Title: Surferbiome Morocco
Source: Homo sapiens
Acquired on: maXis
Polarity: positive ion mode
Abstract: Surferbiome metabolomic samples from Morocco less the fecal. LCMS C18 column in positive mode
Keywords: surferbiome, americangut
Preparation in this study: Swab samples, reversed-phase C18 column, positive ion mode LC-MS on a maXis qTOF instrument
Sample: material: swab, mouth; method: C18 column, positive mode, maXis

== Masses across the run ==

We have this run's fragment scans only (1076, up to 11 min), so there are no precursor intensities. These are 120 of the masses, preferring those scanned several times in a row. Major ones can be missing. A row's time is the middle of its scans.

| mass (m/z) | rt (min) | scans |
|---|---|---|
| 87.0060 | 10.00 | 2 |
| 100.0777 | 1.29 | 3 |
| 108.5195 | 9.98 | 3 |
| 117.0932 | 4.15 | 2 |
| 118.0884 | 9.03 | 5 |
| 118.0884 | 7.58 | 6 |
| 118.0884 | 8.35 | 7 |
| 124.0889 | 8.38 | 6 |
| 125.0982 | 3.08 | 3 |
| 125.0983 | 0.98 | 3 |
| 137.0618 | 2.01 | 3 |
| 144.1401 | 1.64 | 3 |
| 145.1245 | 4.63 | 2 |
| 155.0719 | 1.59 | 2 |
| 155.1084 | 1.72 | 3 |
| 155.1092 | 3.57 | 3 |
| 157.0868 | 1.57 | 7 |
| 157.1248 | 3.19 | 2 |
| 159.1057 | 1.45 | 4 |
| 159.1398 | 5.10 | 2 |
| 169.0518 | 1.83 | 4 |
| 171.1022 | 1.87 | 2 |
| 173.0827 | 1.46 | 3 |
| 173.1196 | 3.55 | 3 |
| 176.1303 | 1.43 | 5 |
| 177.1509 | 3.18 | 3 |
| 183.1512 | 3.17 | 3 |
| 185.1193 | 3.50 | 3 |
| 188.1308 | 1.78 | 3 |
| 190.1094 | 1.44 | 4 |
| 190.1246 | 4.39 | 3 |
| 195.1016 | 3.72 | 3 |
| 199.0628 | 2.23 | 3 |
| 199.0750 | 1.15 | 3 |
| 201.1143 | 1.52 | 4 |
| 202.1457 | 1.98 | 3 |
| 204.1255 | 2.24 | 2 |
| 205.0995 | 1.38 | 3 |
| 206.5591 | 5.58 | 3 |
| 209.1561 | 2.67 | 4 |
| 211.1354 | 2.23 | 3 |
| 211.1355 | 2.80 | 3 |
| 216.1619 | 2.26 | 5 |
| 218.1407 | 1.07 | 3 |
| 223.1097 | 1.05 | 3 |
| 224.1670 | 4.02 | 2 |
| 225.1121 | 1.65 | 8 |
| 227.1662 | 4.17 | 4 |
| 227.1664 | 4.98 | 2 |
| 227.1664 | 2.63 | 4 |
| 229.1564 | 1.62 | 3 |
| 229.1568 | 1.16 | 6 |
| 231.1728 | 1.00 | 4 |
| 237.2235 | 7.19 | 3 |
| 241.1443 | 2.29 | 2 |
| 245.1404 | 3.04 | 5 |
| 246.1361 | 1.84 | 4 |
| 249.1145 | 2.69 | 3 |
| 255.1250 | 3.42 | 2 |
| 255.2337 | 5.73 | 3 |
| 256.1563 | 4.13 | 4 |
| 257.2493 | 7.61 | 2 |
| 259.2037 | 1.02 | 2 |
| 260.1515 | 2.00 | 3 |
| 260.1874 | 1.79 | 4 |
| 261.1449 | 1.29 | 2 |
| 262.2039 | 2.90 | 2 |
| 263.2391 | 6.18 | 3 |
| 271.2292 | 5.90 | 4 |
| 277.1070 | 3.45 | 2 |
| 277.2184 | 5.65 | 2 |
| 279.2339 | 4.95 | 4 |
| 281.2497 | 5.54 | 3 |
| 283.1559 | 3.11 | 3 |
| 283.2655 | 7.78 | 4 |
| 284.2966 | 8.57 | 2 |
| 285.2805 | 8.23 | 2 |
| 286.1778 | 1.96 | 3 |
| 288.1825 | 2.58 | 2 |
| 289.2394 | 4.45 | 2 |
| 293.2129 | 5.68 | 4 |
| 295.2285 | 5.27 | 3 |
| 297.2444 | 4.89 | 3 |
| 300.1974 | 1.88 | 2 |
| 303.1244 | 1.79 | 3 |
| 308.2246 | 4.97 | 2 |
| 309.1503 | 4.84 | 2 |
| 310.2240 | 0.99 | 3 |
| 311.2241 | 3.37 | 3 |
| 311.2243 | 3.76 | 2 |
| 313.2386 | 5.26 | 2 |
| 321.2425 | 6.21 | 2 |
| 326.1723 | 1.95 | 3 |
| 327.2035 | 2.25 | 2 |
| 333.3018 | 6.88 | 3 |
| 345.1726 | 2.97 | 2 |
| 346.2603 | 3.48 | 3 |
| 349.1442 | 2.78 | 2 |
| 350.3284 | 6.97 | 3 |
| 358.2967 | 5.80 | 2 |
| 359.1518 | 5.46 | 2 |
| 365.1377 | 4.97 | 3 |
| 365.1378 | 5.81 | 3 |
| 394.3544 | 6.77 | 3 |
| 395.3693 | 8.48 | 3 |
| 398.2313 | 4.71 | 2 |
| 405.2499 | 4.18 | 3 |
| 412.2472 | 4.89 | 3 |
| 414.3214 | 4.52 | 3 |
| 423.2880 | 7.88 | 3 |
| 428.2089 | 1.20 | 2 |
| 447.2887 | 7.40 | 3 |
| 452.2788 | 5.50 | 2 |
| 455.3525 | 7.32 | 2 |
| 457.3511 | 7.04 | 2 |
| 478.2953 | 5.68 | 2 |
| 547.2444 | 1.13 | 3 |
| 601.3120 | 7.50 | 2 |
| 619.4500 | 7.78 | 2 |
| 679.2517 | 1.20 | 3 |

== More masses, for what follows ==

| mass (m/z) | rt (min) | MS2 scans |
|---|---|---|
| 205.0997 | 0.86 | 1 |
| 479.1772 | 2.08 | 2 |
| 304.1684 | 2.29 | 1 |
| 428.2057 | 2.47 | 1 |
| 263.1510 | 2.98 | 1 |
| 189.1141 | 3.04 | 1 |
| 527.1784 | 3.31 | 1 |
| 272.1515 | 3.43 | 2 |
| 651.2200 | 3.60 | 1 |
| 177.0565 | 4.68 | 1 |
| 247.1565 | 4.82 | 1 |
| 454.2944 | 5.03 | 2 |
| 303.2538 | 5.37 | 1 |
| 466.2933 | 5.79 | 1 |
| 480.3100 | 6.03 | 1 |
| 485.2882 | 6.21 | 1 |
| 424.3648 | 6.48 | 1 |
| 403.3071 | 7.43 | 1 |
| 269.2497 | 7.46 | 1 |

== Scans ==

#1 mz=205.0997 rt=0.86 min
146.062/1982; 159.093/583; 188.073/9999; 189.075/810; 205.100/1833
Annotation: Likely Tryptophan, NC(Cc1c[nH]c2ccccc12)C(=O)O (C11H12N2O2, [M+H]+).
Candidates for C11H12N2O2 [M+H]+, with the chance of each:
  Tryptophan, NC(Cc1c[nH]c2ccccc12)C(=O)O: 84%
  none of these: 16%
Peak assignments:
  m/z 205.100 C11H13N2O2+ precursor
  m/z 188.073 C11H10NO2+ (NH3 lost)
  m/z 159.093 C10H11N2+ tryptophan immonium
  m/z 146.062 C9H8NO+ (C2H5NO lost)

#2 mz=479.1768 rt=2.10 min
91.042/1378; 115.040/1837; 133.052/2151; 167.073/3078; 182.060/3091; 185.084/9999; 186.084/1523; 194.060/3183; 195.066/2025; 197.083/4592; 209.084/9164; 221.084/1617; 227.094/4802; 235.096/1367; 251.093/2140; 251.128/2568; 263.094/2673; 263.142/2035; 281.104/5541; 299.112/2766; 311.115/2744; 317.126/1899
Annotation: Likely Kelampayoside A, COc1cc(OC2OC(COC3OCC(O)(CO)C3O)C(O)C(O)C2O)cc(OC)c1OC or a close isomer (C20H30O13, [M+H]+). Class: Organooxygen compounds.
Candidates for C20H30O13 [M+H]+, with the chance of each:
  Kelampayoside A, COc1cc(OC2OC(COC3OCC(O)(CO)C3O)C(O)C(O)C2O)cc(OC)c1OC: 23%
  COc1cc(OC2OC(COC3OCC(O)C(O)C3O)C(O)C(O)C2O)cc(OC)c1OC: 3%
  none of these: 74%
Peak assignments:
  m/z 317.126 C14H21O8+
  m/z 311.115 C15H19O7+
  m/z 299.112 C14H19O7+
  m/z 281.104 C14H17O6+
  m/z 263.094 C14H15O5+
  m/z 251.128 C14H19O4+
  m/z 251.093 C13H15O5+
  m/z 227.094 C11H15O5+
  m/z 221.084 C12H13O4+
  m/z 209.084 C11H13O4+
  m/z 197.083 C10H13O4+
  m/z 195.066 C10H11O4+
  m/z 185.084 C9H13O4+
  m/z 167.073 C9H11O3+
  m/z 133.052 C5H9O4+
  m/z 115.040 C5H7O3+

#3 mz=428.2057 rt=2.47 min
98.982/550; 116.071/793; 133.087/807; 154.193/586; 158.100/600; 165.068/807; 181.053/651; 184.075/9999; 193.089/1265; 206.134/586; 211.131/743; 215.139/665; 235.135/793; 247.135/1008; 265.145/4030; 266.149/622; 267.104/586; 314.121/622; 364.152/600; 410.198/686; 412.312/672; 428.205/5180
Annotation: A weak lead: LPC 9:1;O2, C17H34NO9P, [M+H]+. A better scan would help confirm this.
Peak assignments:
  m/z 428.205 C17H35NO9P+ precursor
  m/z 410.198 C17H33NO8P+ (H2O lost)
  m/z 364.152 C15H27NO7P+
  m/z 314.121 C14H21NO5P+
  m/z 265.145 C15H21O4+
  m/z 247.135 C15H19O3+
  m/z 235.135 C14H19O3+
  m/z 193.089 C11H13O3+
  m/z 165.068 C6H14O3P+
  m/z 133.087 C6H13O3+
  m/z 116.071 C5H10NO2+

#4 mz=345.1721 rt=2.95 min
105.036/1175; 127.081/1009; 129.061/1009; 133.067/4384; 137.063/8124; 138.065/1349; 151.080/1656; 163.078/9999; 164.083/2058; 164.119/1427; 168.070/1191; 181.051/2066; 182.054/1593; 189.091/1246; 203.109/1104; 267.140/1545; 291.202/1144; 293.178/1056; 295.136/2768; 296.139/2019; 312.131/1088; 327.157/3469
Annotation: Tentatively Secoisolariciresinol, COc1cc(CC(CO)C(CO)Cc2ccc(O)c(OC)c2)ccc1O (C20H26O6, [M+H-H2O]+).

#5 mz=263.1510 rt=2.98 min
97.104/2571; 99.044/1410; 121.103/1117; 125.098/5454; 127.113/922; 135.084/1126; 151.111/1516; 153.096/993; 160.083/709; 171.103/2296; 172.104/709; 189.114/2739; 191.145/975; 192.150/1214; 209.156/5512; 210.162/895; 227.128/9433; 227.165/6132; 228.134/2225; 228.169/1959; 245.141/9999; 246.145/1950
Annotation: Probably MG 9:1;O2, C12H22O6, as [M+H]+.
Peak assignments:
  m/z 245.141 C12H21O5+ (H2O lost)
  m/z 227.128 C12H19O4+ (2 H2O lost)
  m/z 189.114 C9H17O4+ (C3H6O2 lost)
  m/z 171.103 C9H15O3+ (C3H8O3 lost)
  m/z 127.113 C8H15O+
  m/z 125.098 C8H13O+
  m/z 121.103 C9H13+
  m/z 99.044 C5H7O2+

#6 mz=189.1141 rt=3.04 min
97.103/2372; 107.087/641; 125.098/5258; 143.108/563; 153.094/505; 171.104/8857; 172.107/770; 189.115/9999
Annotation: [M+H]+, C9H16O4, O=C(O)CCCCCCCC(=O)O, Azelaic acid [level 2].
Peak assignments:
  m/z 189.115 C9H17O4+ precursor
  m/z 171.104 C9H15O3+ (H2O lost)
  m/z 153.094 C9H13O2+ (2 H2O lost)
  m/z 143.108 C8H15O2+ (CH2O2 lost)
  m/z 125.098 C8H13O+ (CH2O2 + H2O lost)
  m/z 107.087 C8H11+
  m/z 97.103 C7H13+ (C2H4O4 lost)

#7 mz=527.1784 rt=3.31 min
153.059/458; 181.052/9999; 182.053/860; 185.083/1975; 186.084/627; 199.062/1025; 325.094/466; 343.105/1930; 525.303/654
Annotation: [M+H]+ of C24H30O13; a weak lead is COc1cc(C(=O)OCC2OC(Oc3cc(OC)c(OC)c(OC)c3)C(O)C(O)C2O)cc(OC)c1O or something close to it.
Candidates for C24H30O13 [M+H]+, with the chance of each:
  COc1cc(C(=O)OCC2OC(Oc3cc(OC)c(OC)c(OC)c3)C(O)C(O)C2O)cc(OC)c1O: 12%
  COc1cc(OC)c(OC2OC(COC(=O)c3cc(OC)c(O)c(OC)c3)C(O)C(O)C2O)c(OC)c1 (in silico): 4%
  none of these: 84%
Peak assignments:
  m/z 343.105 C15H19O9+
  m/z 325.094 C15H17O8+
  m/z 199.062 C9H11O5+
  m/z 185.083 C9H13O4+
  m/z 181.052 C9H9O4+

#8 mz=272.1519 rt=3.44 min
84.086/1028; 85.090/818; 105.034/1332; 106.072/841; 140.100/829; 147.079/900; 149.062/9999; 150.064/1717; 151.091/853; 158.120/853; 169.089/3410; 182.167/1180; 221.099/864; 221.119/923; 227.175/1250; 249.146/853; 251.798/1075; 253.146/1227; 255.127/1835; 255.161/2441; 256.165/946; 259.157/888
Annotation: Tentatively 2-[2-(2-hydroxyethoxy)ethoxy]ethyl benzoate, O=C(OCCOCCOCCO)c1ccccc1 (C13H18O5, [M+NH4]+). Class: Benzene and substituted derivatives. A better scan would help confirm this.
Candidates for C13H18O5 [M+NH4]+, with the chance of each:
  2-[2-(2-hydroxyethoxy)ethoxy]ethyl benzoate, O=C(OCCOCCOCCO)c1ccccc1: 67%
  none of these: 33%
Peak assignments:
  m/z 255.127 C13H19O5+ (NH3 lost)
  m/z 169.089 C9H13O3+
  m/z 158.120 C8H16NO2+
  m/z 149.062 C9H9O2+
  m/z 105.034 C7H5O+

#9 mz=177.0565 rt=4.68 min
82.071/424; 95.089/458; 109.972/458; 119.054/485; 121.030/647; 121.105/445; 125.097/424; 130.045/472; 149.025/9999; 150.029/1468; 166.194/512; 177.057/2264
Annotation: Tentatively Monoethyl phthalate, CCOC(=O)c1ccccc1C(=O)O (C10H10O4, [M+H-H2O]+). A better scan would help confirm this.
Candidates for C10H10O4 [M+H-H2O]+, with the chance of each:
  Monoethyl phthalate, CCOC(=O)c1ccccc1C(=O)O: 70%
  none of these: 30%
Peak assignments:
  m/z 177.057 C10H9O3+ precursor
  m/z 149.025 C8H5O3+ (C2H4 lost)
  m/z 121.030 C7H5O2+ (C3H4O lost)

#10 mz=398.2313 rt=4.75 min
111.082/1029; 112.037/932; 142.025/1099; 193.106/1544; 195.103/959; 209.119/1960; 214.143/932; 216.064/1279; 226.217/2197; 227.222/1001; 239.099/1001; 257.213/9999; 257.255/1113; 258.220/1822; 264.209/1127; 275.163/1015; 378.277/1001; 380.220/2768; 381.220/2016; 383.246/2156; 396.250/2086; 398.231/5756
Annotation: Level 3: LPE 12:0 | C17H36NO7P | [M+H]+. Branching and the place of the chain on the backbone are not determined.
Peak assignments:
  m/z 398.231 C17H37NO7P+ precursor
  m/z 380.220 C17H35NO6P+ (H2O lost)
  m/z 257.213 C15H29O3+
  m/z 226.217 C14H28NO+
  m/z 216.064 C5H15NO6P+
  m/z 209.119 C12H17O3+
  m/z 195.103 C11H15O3+
  m/z 111.082 C7H11O+

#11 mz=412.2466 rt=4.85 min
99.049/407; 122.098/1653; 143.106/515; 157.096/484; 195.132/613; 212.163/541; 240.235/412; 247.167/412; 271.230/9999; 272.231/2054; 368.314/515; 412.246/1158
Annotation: [M+H]+ of LPE 13:0, C18H38NO7P (rule-based lipid annotation).
Peak assignments:
  m/z 412.246 C18H39NO7P+ precursor
  m/z 271.230 C16H31O3+
  m/z 240.235 C15H30NO+
  m/z 143.106 C8H15O2+
  m/z 122.098 C8H12N+

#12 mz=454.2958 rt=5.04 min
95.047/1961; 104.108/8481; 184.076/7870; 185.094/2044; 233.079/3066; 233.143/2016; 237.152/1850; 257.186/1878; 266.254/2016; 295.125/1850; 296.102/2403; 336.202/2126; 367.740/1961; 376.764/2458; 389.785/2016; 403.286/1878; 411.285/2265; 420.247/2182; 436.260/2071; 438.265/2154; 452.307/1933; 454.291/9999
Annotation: lysophosphatidylcholine; LPC 13:0; C21H44NO7P; [M+H]+.
Peak assignments:
  m/z 438.265 C20H41NO7P+ (CH4 lost)
  m/z 237.152 C14H21O3+
  m/z 233.079 C6H18O7P+
  m/z 185.094 C6H18O4P+
  m/z 104.108 C5H14NO+

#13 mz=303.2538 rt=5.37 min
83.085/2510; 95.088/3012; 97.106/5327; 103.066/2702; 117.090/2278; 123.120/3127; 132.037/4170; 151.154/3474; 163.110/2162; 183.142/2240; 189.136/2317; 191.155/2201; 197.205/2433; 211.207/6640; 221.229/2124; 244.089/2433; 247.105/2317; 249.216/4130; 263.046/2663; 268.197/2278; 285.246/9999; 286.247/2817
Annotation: A weak lead: MG 14:0, C17H34O4, [M+H]+. Much of the strong signal is not assigned to this ion.

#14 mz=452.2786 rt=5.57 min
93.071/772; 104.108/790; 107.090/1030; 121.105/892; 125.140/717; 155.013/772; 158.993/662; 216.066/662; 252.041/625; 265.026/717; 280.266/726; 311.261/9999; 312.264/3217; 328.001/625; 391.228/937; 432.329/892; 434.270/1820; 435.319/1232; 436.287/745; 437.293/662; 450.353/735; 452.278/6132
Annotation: Lipid: LPE 16:1 (C21H42NO7P, [M+H]+).
Peak assignments:
  m/z 452.278 C21H43NO7P+ precursor
  m/z 434.270 C21H41NO6P+ (H2O lost)
  m/z 391.228 C19H36O6P+ (C2H7NO lost)
  m/z 311.261 C19H35O3+
  m/z 280.266 C18H34NO+
  m/z 93.071 C7H9+

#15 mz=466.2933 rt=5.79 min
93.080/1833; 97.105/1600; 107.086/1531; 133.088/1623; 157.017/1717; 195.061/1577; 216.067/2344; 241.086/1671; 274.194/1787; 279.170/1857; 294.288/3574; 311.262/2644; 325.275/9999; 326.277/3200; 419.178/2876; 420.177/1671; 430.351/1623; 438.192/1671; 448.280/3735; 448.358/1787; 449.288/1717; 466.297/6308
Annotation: lysophosphatidylethanolamine; LPE 17:1; C22H44NO7P; [M+H]+.
Peak assignments:
  m/z 466.297 C22H45NO7P+ precursor
  m/z 325.275 C20H37O3+
  m/z 311.262 C19H35O3+
  m/z 133.088 C6H13O3+
  m/z 107.086 C8H11+

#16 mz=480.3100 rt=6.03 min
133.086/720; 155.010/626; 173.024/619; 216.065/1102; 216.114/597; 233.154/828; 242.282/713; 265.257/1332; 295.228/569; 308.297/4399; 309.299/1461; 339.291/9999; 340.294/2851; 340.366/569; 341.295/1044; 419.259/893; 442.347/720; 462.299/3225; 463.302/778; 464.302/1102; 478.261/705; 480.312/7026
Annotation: LPE 18:1, C23H46NO7P, [M+H]+; lysophosphatidylethanolamine by its class-specific fragments.
Peak assignments:
  m/z 462.299 C23H45NO6P+ (H2O lost)
  m/z 419.259 C21H40O6P+ (C2H7NO lost)
  m/z 339.291 C21H39O3+
  m/z 308.297 C20H38NO+
  m/z 295.228 C18H31O3+
  m/z 265.257 C18H33O+
  m/z 233.154 C15H21O2+
  m/z 216.065 C5H15NO6P+
  m/z 133.086 C6H13O3+

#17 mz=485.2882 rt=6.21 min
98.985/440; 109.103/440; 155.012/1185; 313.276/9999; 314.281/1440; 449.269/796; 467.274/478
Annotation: [M+H]+ of C22H45O9P. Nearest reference: LPG 16:0; the fit is partial.
Peak assignments:
  m/z 449.269 C22H42O7P+ (2 H2O lost)
  m/z 313.276 C19H37O3+
  m/z 155.012 C3H8O5P+
  m/z 109.103 C8H13+

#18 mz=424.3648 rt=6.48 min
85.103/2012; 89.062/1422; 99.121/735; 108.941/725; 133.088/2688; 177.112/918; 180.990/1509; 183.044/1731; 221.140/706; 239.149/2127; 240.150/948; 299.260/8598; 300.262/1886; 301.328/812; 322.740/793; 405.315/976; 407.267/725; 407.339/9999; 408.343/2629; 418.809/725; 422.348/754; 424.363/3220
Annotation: [M+NH4]+ of C22H46O6; a weak lead is Laureth-5, CCCCCCCCCCCCOCCOCCOCCOCCOCCO or something close to it.

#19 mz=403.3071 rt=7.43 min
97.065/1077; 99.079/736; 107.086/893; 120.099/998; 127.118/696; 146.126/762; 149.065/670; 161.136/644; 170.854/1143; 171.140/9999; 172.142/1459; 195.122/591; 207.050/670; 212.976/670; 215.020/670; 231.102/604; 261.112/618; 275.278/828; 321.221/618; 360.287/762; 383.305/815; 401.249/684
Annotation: Likely Triethylene glycol bis(2-ethylhexanoate), CCCCC(CC)C(=O)OCCOCCOCCOC(=O)C(CC)CCCC or a close isomer (C22H42O6, [M+H]+).
Candidates for C22H42O6 [M+H]+, with the chance of each:
  Triethylene glycol bis(2-ethylhexanoate), CCCCC(CC)C(=O)OCCOCCOCCOC(=O)C(CC)CCCC: 43%
  2-[2-(2-octanoyloxyethoxy)ethoxy]ethyl octanoate, CCCCCCCC(=O)OCCOCCOCCOC(=O)CCCCCCC: 8%
  2-[2-[2-(2-ethylhexanoyloxy)ethoxy]ethoxy]ethyl octanoate, CCCCCCCC(=O)OCCOCCOCCOC(=O)C(CC)CCCC: 5%
  none of these: 44%
Peak assignments:
  m/z 275.278 C20H35+
  m/z 195.122 C8H19O5+
  m/z 171.140 C10H19O2+
  m/z 107.086 C8H11+
  m/z 97.065 C6H9O+

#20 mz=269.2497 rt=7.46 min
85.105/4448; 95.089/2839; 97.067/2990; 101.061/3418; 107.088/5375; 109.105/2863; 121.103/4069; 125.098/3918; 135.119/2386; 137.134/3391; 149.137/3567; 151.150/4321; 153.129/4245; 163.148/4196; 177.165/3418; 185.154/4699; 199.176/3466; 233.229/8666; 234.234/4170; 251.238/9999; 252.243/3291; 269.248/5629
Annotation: A weak lead: FA 17:1, C17H32O2, [M+H]+.
Peak assignments:
  m/z 269.248 C17H33O2+ precursor
  m/z 251.238 C17H31O+ (H2O lost)
  m/z 233.229 C17H29+ (2 H2O lost)
  m/z 185.154 C11H21O2+ (C6H12 lost)
  m/z 153.129 C10H17O+
  m/z 151.150 C11H19+
  m/z 137.134 C10H17+
  m/z 135.119 C10H15+
  m/z 125.098 C8H13O+
  m/z 121.103 C9H13+
  m/z 107.088 C8H11+
  m/z 101.061 C5H9O2+
  m/z 97.067 C6H9O+

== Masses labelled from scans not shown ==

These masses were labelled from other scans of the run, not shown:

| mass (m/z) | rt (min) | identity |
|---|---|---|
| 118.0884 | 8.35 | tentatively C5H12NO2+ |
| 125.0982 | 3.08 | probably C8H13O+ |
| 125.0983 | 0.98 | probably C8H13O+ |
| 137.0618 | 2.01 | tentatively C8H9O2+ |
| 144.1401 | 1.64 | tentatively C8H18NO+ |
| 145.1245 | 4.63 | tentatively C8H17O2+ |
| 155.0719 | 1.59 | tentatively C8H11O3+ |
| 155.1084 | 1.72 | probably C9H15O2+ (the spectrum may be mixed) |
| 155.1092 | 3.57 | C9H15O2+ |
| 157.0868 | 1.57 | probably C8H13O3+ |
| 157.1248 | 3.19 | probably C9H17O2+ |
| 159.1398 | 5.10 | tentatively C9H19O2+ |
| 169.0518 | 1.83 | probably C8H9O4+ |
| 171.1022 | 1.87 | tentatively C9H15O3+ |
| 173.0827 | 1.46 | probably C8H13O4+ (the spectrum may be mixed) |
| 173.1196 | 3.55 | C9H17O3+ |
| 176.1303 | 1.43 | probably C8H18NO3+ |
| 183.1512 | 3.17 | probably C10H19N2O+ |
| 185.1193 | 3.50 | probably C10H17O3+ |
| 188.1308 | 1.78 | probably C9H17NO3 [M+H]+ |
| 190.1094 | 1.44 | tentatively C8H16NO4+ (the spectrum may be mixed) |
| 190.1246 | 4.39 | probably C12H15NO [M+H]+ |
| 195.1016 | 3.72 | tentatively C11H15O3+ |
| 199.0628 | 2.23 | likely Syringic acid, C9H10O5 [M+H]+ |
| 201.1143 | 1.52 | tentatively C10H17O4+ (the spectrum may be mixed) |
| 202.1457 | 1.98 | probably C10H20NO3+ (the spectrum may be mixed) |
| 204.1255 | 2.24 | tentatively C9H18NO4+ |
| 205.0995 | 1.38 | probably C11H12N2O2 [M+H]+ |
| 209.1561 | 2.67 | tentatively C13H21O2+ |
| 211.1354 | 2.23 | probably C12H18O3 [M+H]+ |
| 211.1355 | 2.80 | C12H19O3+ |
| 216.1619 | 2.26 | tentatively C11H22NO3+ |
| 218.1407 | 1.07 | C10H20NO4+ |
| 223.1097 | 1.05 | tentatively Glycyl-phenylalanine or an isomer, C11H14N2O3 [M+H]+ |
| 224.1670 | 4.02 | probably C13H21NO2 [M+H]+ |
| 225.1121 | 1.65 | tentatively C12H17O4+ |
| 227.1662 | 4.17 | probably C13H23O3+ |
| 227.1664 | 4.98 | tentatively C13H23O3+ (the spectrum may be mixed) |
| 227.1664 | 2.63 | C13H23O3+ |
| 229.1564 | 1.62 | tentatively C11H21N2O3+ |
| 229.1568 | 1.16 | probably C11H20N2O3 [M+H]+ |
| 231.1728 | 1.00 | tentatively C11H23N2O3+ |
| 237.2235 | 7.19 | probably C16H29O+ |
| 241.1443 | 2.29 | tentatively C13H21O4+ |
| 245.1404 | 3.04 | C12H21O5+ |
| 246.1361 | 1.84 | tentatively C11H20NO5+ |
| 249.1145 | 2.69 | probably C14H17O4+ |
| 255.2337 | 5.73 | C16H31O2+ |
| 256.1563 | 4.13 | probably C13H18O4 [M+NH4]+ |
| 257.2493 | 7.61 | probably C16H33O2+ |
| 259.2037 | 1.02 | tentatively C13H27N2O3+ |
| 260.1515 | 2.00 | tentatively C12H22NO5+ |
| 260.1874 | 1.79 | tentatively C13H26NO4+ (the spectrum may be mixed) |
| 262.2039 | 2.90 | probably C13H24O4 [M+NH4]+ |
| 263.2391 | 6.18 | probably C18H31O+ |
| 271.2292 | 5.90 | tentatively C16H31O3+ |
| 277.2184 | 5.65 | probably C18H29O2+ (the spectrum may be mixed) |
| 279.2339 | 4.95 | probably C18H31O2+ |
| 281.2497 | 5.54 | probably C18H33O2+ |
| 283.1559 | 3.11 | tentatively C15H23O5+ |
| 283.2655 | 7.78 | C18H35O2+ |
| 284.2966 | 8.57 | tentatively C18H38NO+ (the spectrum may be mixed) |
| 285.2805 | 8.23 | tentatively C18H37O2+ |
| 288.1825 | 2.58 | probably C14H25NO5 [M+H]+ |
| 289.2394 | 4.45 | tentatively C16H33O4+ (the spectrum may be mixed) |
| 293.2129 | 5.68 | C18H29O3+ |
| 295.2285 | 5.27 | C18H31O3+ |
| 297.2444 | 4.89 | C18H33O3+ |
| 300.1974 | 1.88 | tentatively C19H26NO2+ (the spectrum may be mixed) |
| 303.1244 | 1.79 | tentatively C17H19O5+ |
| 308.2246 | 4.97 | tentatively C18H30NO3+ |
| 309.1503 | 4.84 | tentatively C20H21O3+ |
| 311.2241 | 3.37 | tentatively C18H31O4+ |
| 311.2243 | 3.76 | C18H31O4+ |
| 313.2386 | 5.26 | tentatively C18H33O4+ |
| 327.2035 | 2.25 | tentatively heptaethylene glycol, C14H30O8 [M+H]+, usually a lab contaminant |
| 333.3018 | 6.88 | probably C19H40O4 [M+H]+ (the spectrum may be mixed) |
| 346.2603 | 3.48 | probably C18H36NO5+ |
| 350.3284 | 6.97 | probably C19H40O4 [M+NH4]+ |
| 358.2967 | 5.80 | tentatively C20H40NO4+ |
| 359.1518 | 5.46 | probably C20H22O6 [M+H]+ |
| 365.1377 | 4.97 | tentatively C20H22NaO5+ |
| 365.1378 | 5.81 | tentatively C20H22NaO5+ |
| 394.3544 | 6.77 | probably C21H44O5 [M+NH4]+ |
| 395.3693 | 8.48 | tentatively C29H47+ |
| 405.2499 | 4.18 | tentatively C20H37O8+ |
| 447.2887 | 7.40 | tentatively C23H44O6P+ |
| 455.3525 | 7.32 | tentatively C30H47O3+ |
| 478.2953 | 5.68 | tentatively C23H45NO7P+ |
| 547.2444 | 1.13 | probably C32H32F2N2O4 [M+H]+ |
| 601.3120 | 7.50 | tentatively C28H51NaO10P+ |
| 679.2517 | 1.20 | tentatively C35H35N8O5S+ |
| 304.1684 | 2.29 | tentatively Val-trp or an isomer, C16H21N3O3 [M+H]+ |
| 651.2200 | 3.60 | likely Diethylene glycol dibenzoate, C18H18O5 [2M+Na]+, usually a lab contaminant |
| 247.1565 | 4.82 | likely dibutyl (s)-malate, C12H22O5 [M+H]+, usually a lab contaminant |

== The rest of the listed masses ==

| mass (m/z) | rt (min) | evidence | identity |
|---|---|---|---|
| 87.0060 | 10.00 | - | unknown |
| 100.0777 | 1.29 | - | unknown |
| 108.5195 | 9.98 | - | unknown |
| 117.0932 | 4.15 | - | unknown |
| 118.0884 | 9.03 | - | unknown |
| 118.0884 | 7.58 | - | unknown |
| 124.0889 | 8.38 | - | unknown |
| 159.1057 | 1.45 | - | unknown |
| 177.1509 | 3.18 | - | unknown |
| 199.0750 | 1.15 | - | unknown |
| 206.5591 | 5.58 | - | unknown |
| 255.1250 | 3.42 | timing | probably [M+H]+ of the molecule that gives 272.1515 (tentatively 2-[2-(2-hydroxyethoxy)ethoxy]ethyl benzoate), usually a lab contaminant |
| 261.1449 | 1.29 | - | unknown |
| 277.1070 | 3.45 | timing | probably [M+Na]+ of the molecule that gives 272.1515 (tentatively 2-[2-(2-hydroxyethoxy)ethoxy]ethyl benzoate), usually a lab contaminant |
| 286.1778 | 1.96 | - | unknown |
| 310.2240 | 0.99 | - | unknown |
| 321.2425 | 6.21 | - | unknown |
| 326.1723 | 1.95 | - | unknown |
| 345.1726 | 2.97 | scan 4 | tentatively Secoisolariciresinol, C20H26O6 [M+H-H2O]+ |
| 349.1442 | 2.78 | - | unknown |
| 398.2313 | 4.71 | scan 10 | LPE 12:0, C17H36NO7P [M+H]+ |
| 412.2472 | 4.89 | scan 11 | LPE 13:0, C18H38NO7P [M+H]+ |
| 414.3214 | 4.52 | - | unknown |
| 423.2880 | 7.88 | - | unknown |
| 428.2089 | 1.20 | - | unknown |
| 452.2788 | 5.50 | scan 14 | LPE 16:1, C21H42NO7P [M+H]+ |
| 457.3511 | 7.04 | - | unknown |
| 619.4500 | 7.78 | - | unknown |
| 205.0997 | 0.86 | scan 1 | likely Tryptophan, C11H12N2O2 [M+H]+ |
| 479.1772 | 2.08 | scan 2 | likely Kelampayoside A or an isomer, C20H30O13 [M+H]+ |
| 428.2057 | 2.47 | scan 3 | tentatively LPC 9:1;O2, C17H34NO9P [M+H]+ |
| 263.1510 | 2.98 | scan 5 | likely MG 9:1;O2, C12H22O6 [M+H]+ |
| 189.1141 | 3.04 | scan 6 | putatively Azelaic acid, C9H16O4 [M+H]+ |
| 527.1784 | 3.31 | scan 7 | tentatively COc1cc(C(=O)OCC2OC(Oc3cc(OC)c(OC)c(OC)c3)C(O)C(O)C2O)cc(OC)c1O or an isomer, C24H30O13 [M+H]+ |
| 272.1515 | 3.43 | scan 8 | tentatively 2-[2-(2-hydroxyethoxy)ethoxy]ethyl benzoate, C13H18O5 [M+NH4]+, usually a lab contaminant |
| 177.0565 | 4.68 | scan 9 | tentatively Monoethyl phthalate, C10H10O4 [M+H-H2O]+, usually a lab contaminant |
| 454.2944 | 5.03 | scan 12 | LPC 13:0, C21H44NO7P [M+H]+ |
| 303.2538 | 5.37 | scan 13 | tentatively MG 14:0, C17H34O4 [M+H]+ (the spectrum may be mixed) |
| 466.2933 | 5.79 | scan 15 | LPE 17:1, C22H44NO7P [M+H]+ |
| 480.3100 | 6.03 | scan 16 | LPE 18:1, C23H46NO7P [M+H]+ |
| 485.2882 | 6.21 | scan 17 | tentatively LPG 16:0 or an isomer, C22H45O9P [M+H]+ |
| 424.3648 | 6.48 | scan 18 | tentatively Laureth-5 or an isomer, C22H46O6 [M+NH4]+, usually a lab contaminant |
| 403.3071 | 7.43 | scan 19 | likely Triethylene glycol bis(2-ethylhexanoate) or an isomer, C22H42O6 [M+H]+, usually a lab contaminant |
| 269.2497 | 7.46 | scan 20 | tentatively FA 17:1, C17H32O2 [M+H]+ |

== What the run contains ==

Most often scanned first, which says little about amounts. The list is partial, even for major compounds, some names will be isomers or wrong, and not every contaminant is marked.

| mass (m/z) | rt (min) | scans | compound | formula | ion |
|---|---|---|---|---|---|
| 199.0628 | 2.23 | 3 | likely Syringic acid | C9H10O5 | [M+H]+ |
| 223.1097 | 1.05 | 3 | tentatively Glycyl-phenylalanine or an isomer | C11H14N2O3 | [M+H]+ |
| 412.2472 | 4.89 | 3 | LPE 13:0 | C18H38NO7P | [M+H]+ |
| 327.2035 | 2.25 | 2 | tentatively heptaethylene glycol, usually a lab contaminant | C14H30O8 | [M+H]+ |
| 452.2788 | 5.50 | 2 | LPE 16:1 | C21H42NO7P | [M+H]+ |
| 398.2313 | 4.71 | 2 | LPE 12:0 | C17H36NO7P | [M+H]+ |
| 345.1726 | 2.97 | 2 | tentatively Secoisolariciresinol | C20H26O6 | [M+H-H2O]+ |
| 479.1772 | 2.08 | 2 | likely Kelampayoside A or an isomer | C20H30O13 | [M+H]+ |
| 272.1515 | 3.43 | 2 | tentatively 2-[2-(2-hydroxyethoxy)ethoxy]ethyl benzoate, usually a lab contaminant | C13H18O5 | [M+NH4]+ |
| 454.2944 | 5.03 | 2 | LPC 13:0 | C21H44NO7P | [M+H]+ |
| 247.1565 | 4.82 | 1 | likely dibutyl (s)-malate, usually a lab contaminant | C12H22O5 | [M+H]+ |
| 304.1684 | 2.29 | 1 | tentatively Val-trp or an isomer | C16H21N3O3 | [M+H]+ |
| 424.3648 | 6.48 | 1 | tentatively Laureth-5 or an isomer, usually a lab contaminant | C22H46O6 | [M+NH4]+ |
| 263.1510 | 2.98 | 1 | likely MG 9:1;O2 | C12H22O6 | [M+H]+ |
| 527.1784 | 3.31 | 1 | tentatively COc1cc(C(=O)OCC2OC(Oc3cc(OC)c(OC)c(OC)c3)C(O)C(O)C2O)cc(OC)c1O or an isomer | C24H30O13 | [M+H]+ |
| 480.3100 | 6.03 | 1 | LPE 18:1 | C23H46NO7P | [M+H]+ |
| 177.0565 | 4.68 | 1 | tentatively Monoethyl phthalate, usually a lab contaminant | C10H10O4 | [M+H-H2O]+ |
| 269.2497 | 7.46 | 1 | tentatively FA 17:1 | C17H32O2 | [M+H]+ |
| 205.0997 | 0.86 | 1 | likely Tryptophan | C11H12N2O2 | [M+H]+ |
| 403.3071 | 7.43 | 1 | likely Triethylene glycol bis(2-ethylhexanoate) or an isomer, usually a lab contaminant | C22H42O6 | [M+H]+ |
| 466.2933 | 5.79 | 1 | LPE 17:1 | C22H44NO7P | [M+H]+ |
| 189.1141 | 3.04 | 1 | putatively Azelaic acid | C9H16O4 | [M+H]+ |
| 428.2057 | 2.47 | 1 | tentatively LPC 9:1;O2 | C17H34NO9P | [M+H]+ |
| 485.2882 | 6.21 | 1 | tentatively LPG 16:0 or an isomer | C22H45O9P | [M+H]+ |
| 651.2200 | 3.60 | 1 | likely Diethylene glycol dibenzoate, usually a lab contaminant | C18H18O5 | [2M+Na]+ |
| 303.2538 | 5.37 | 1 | tentatively MG 14:0 (the spectrum may be mixed) | C17H34O4 | [M+H]+ |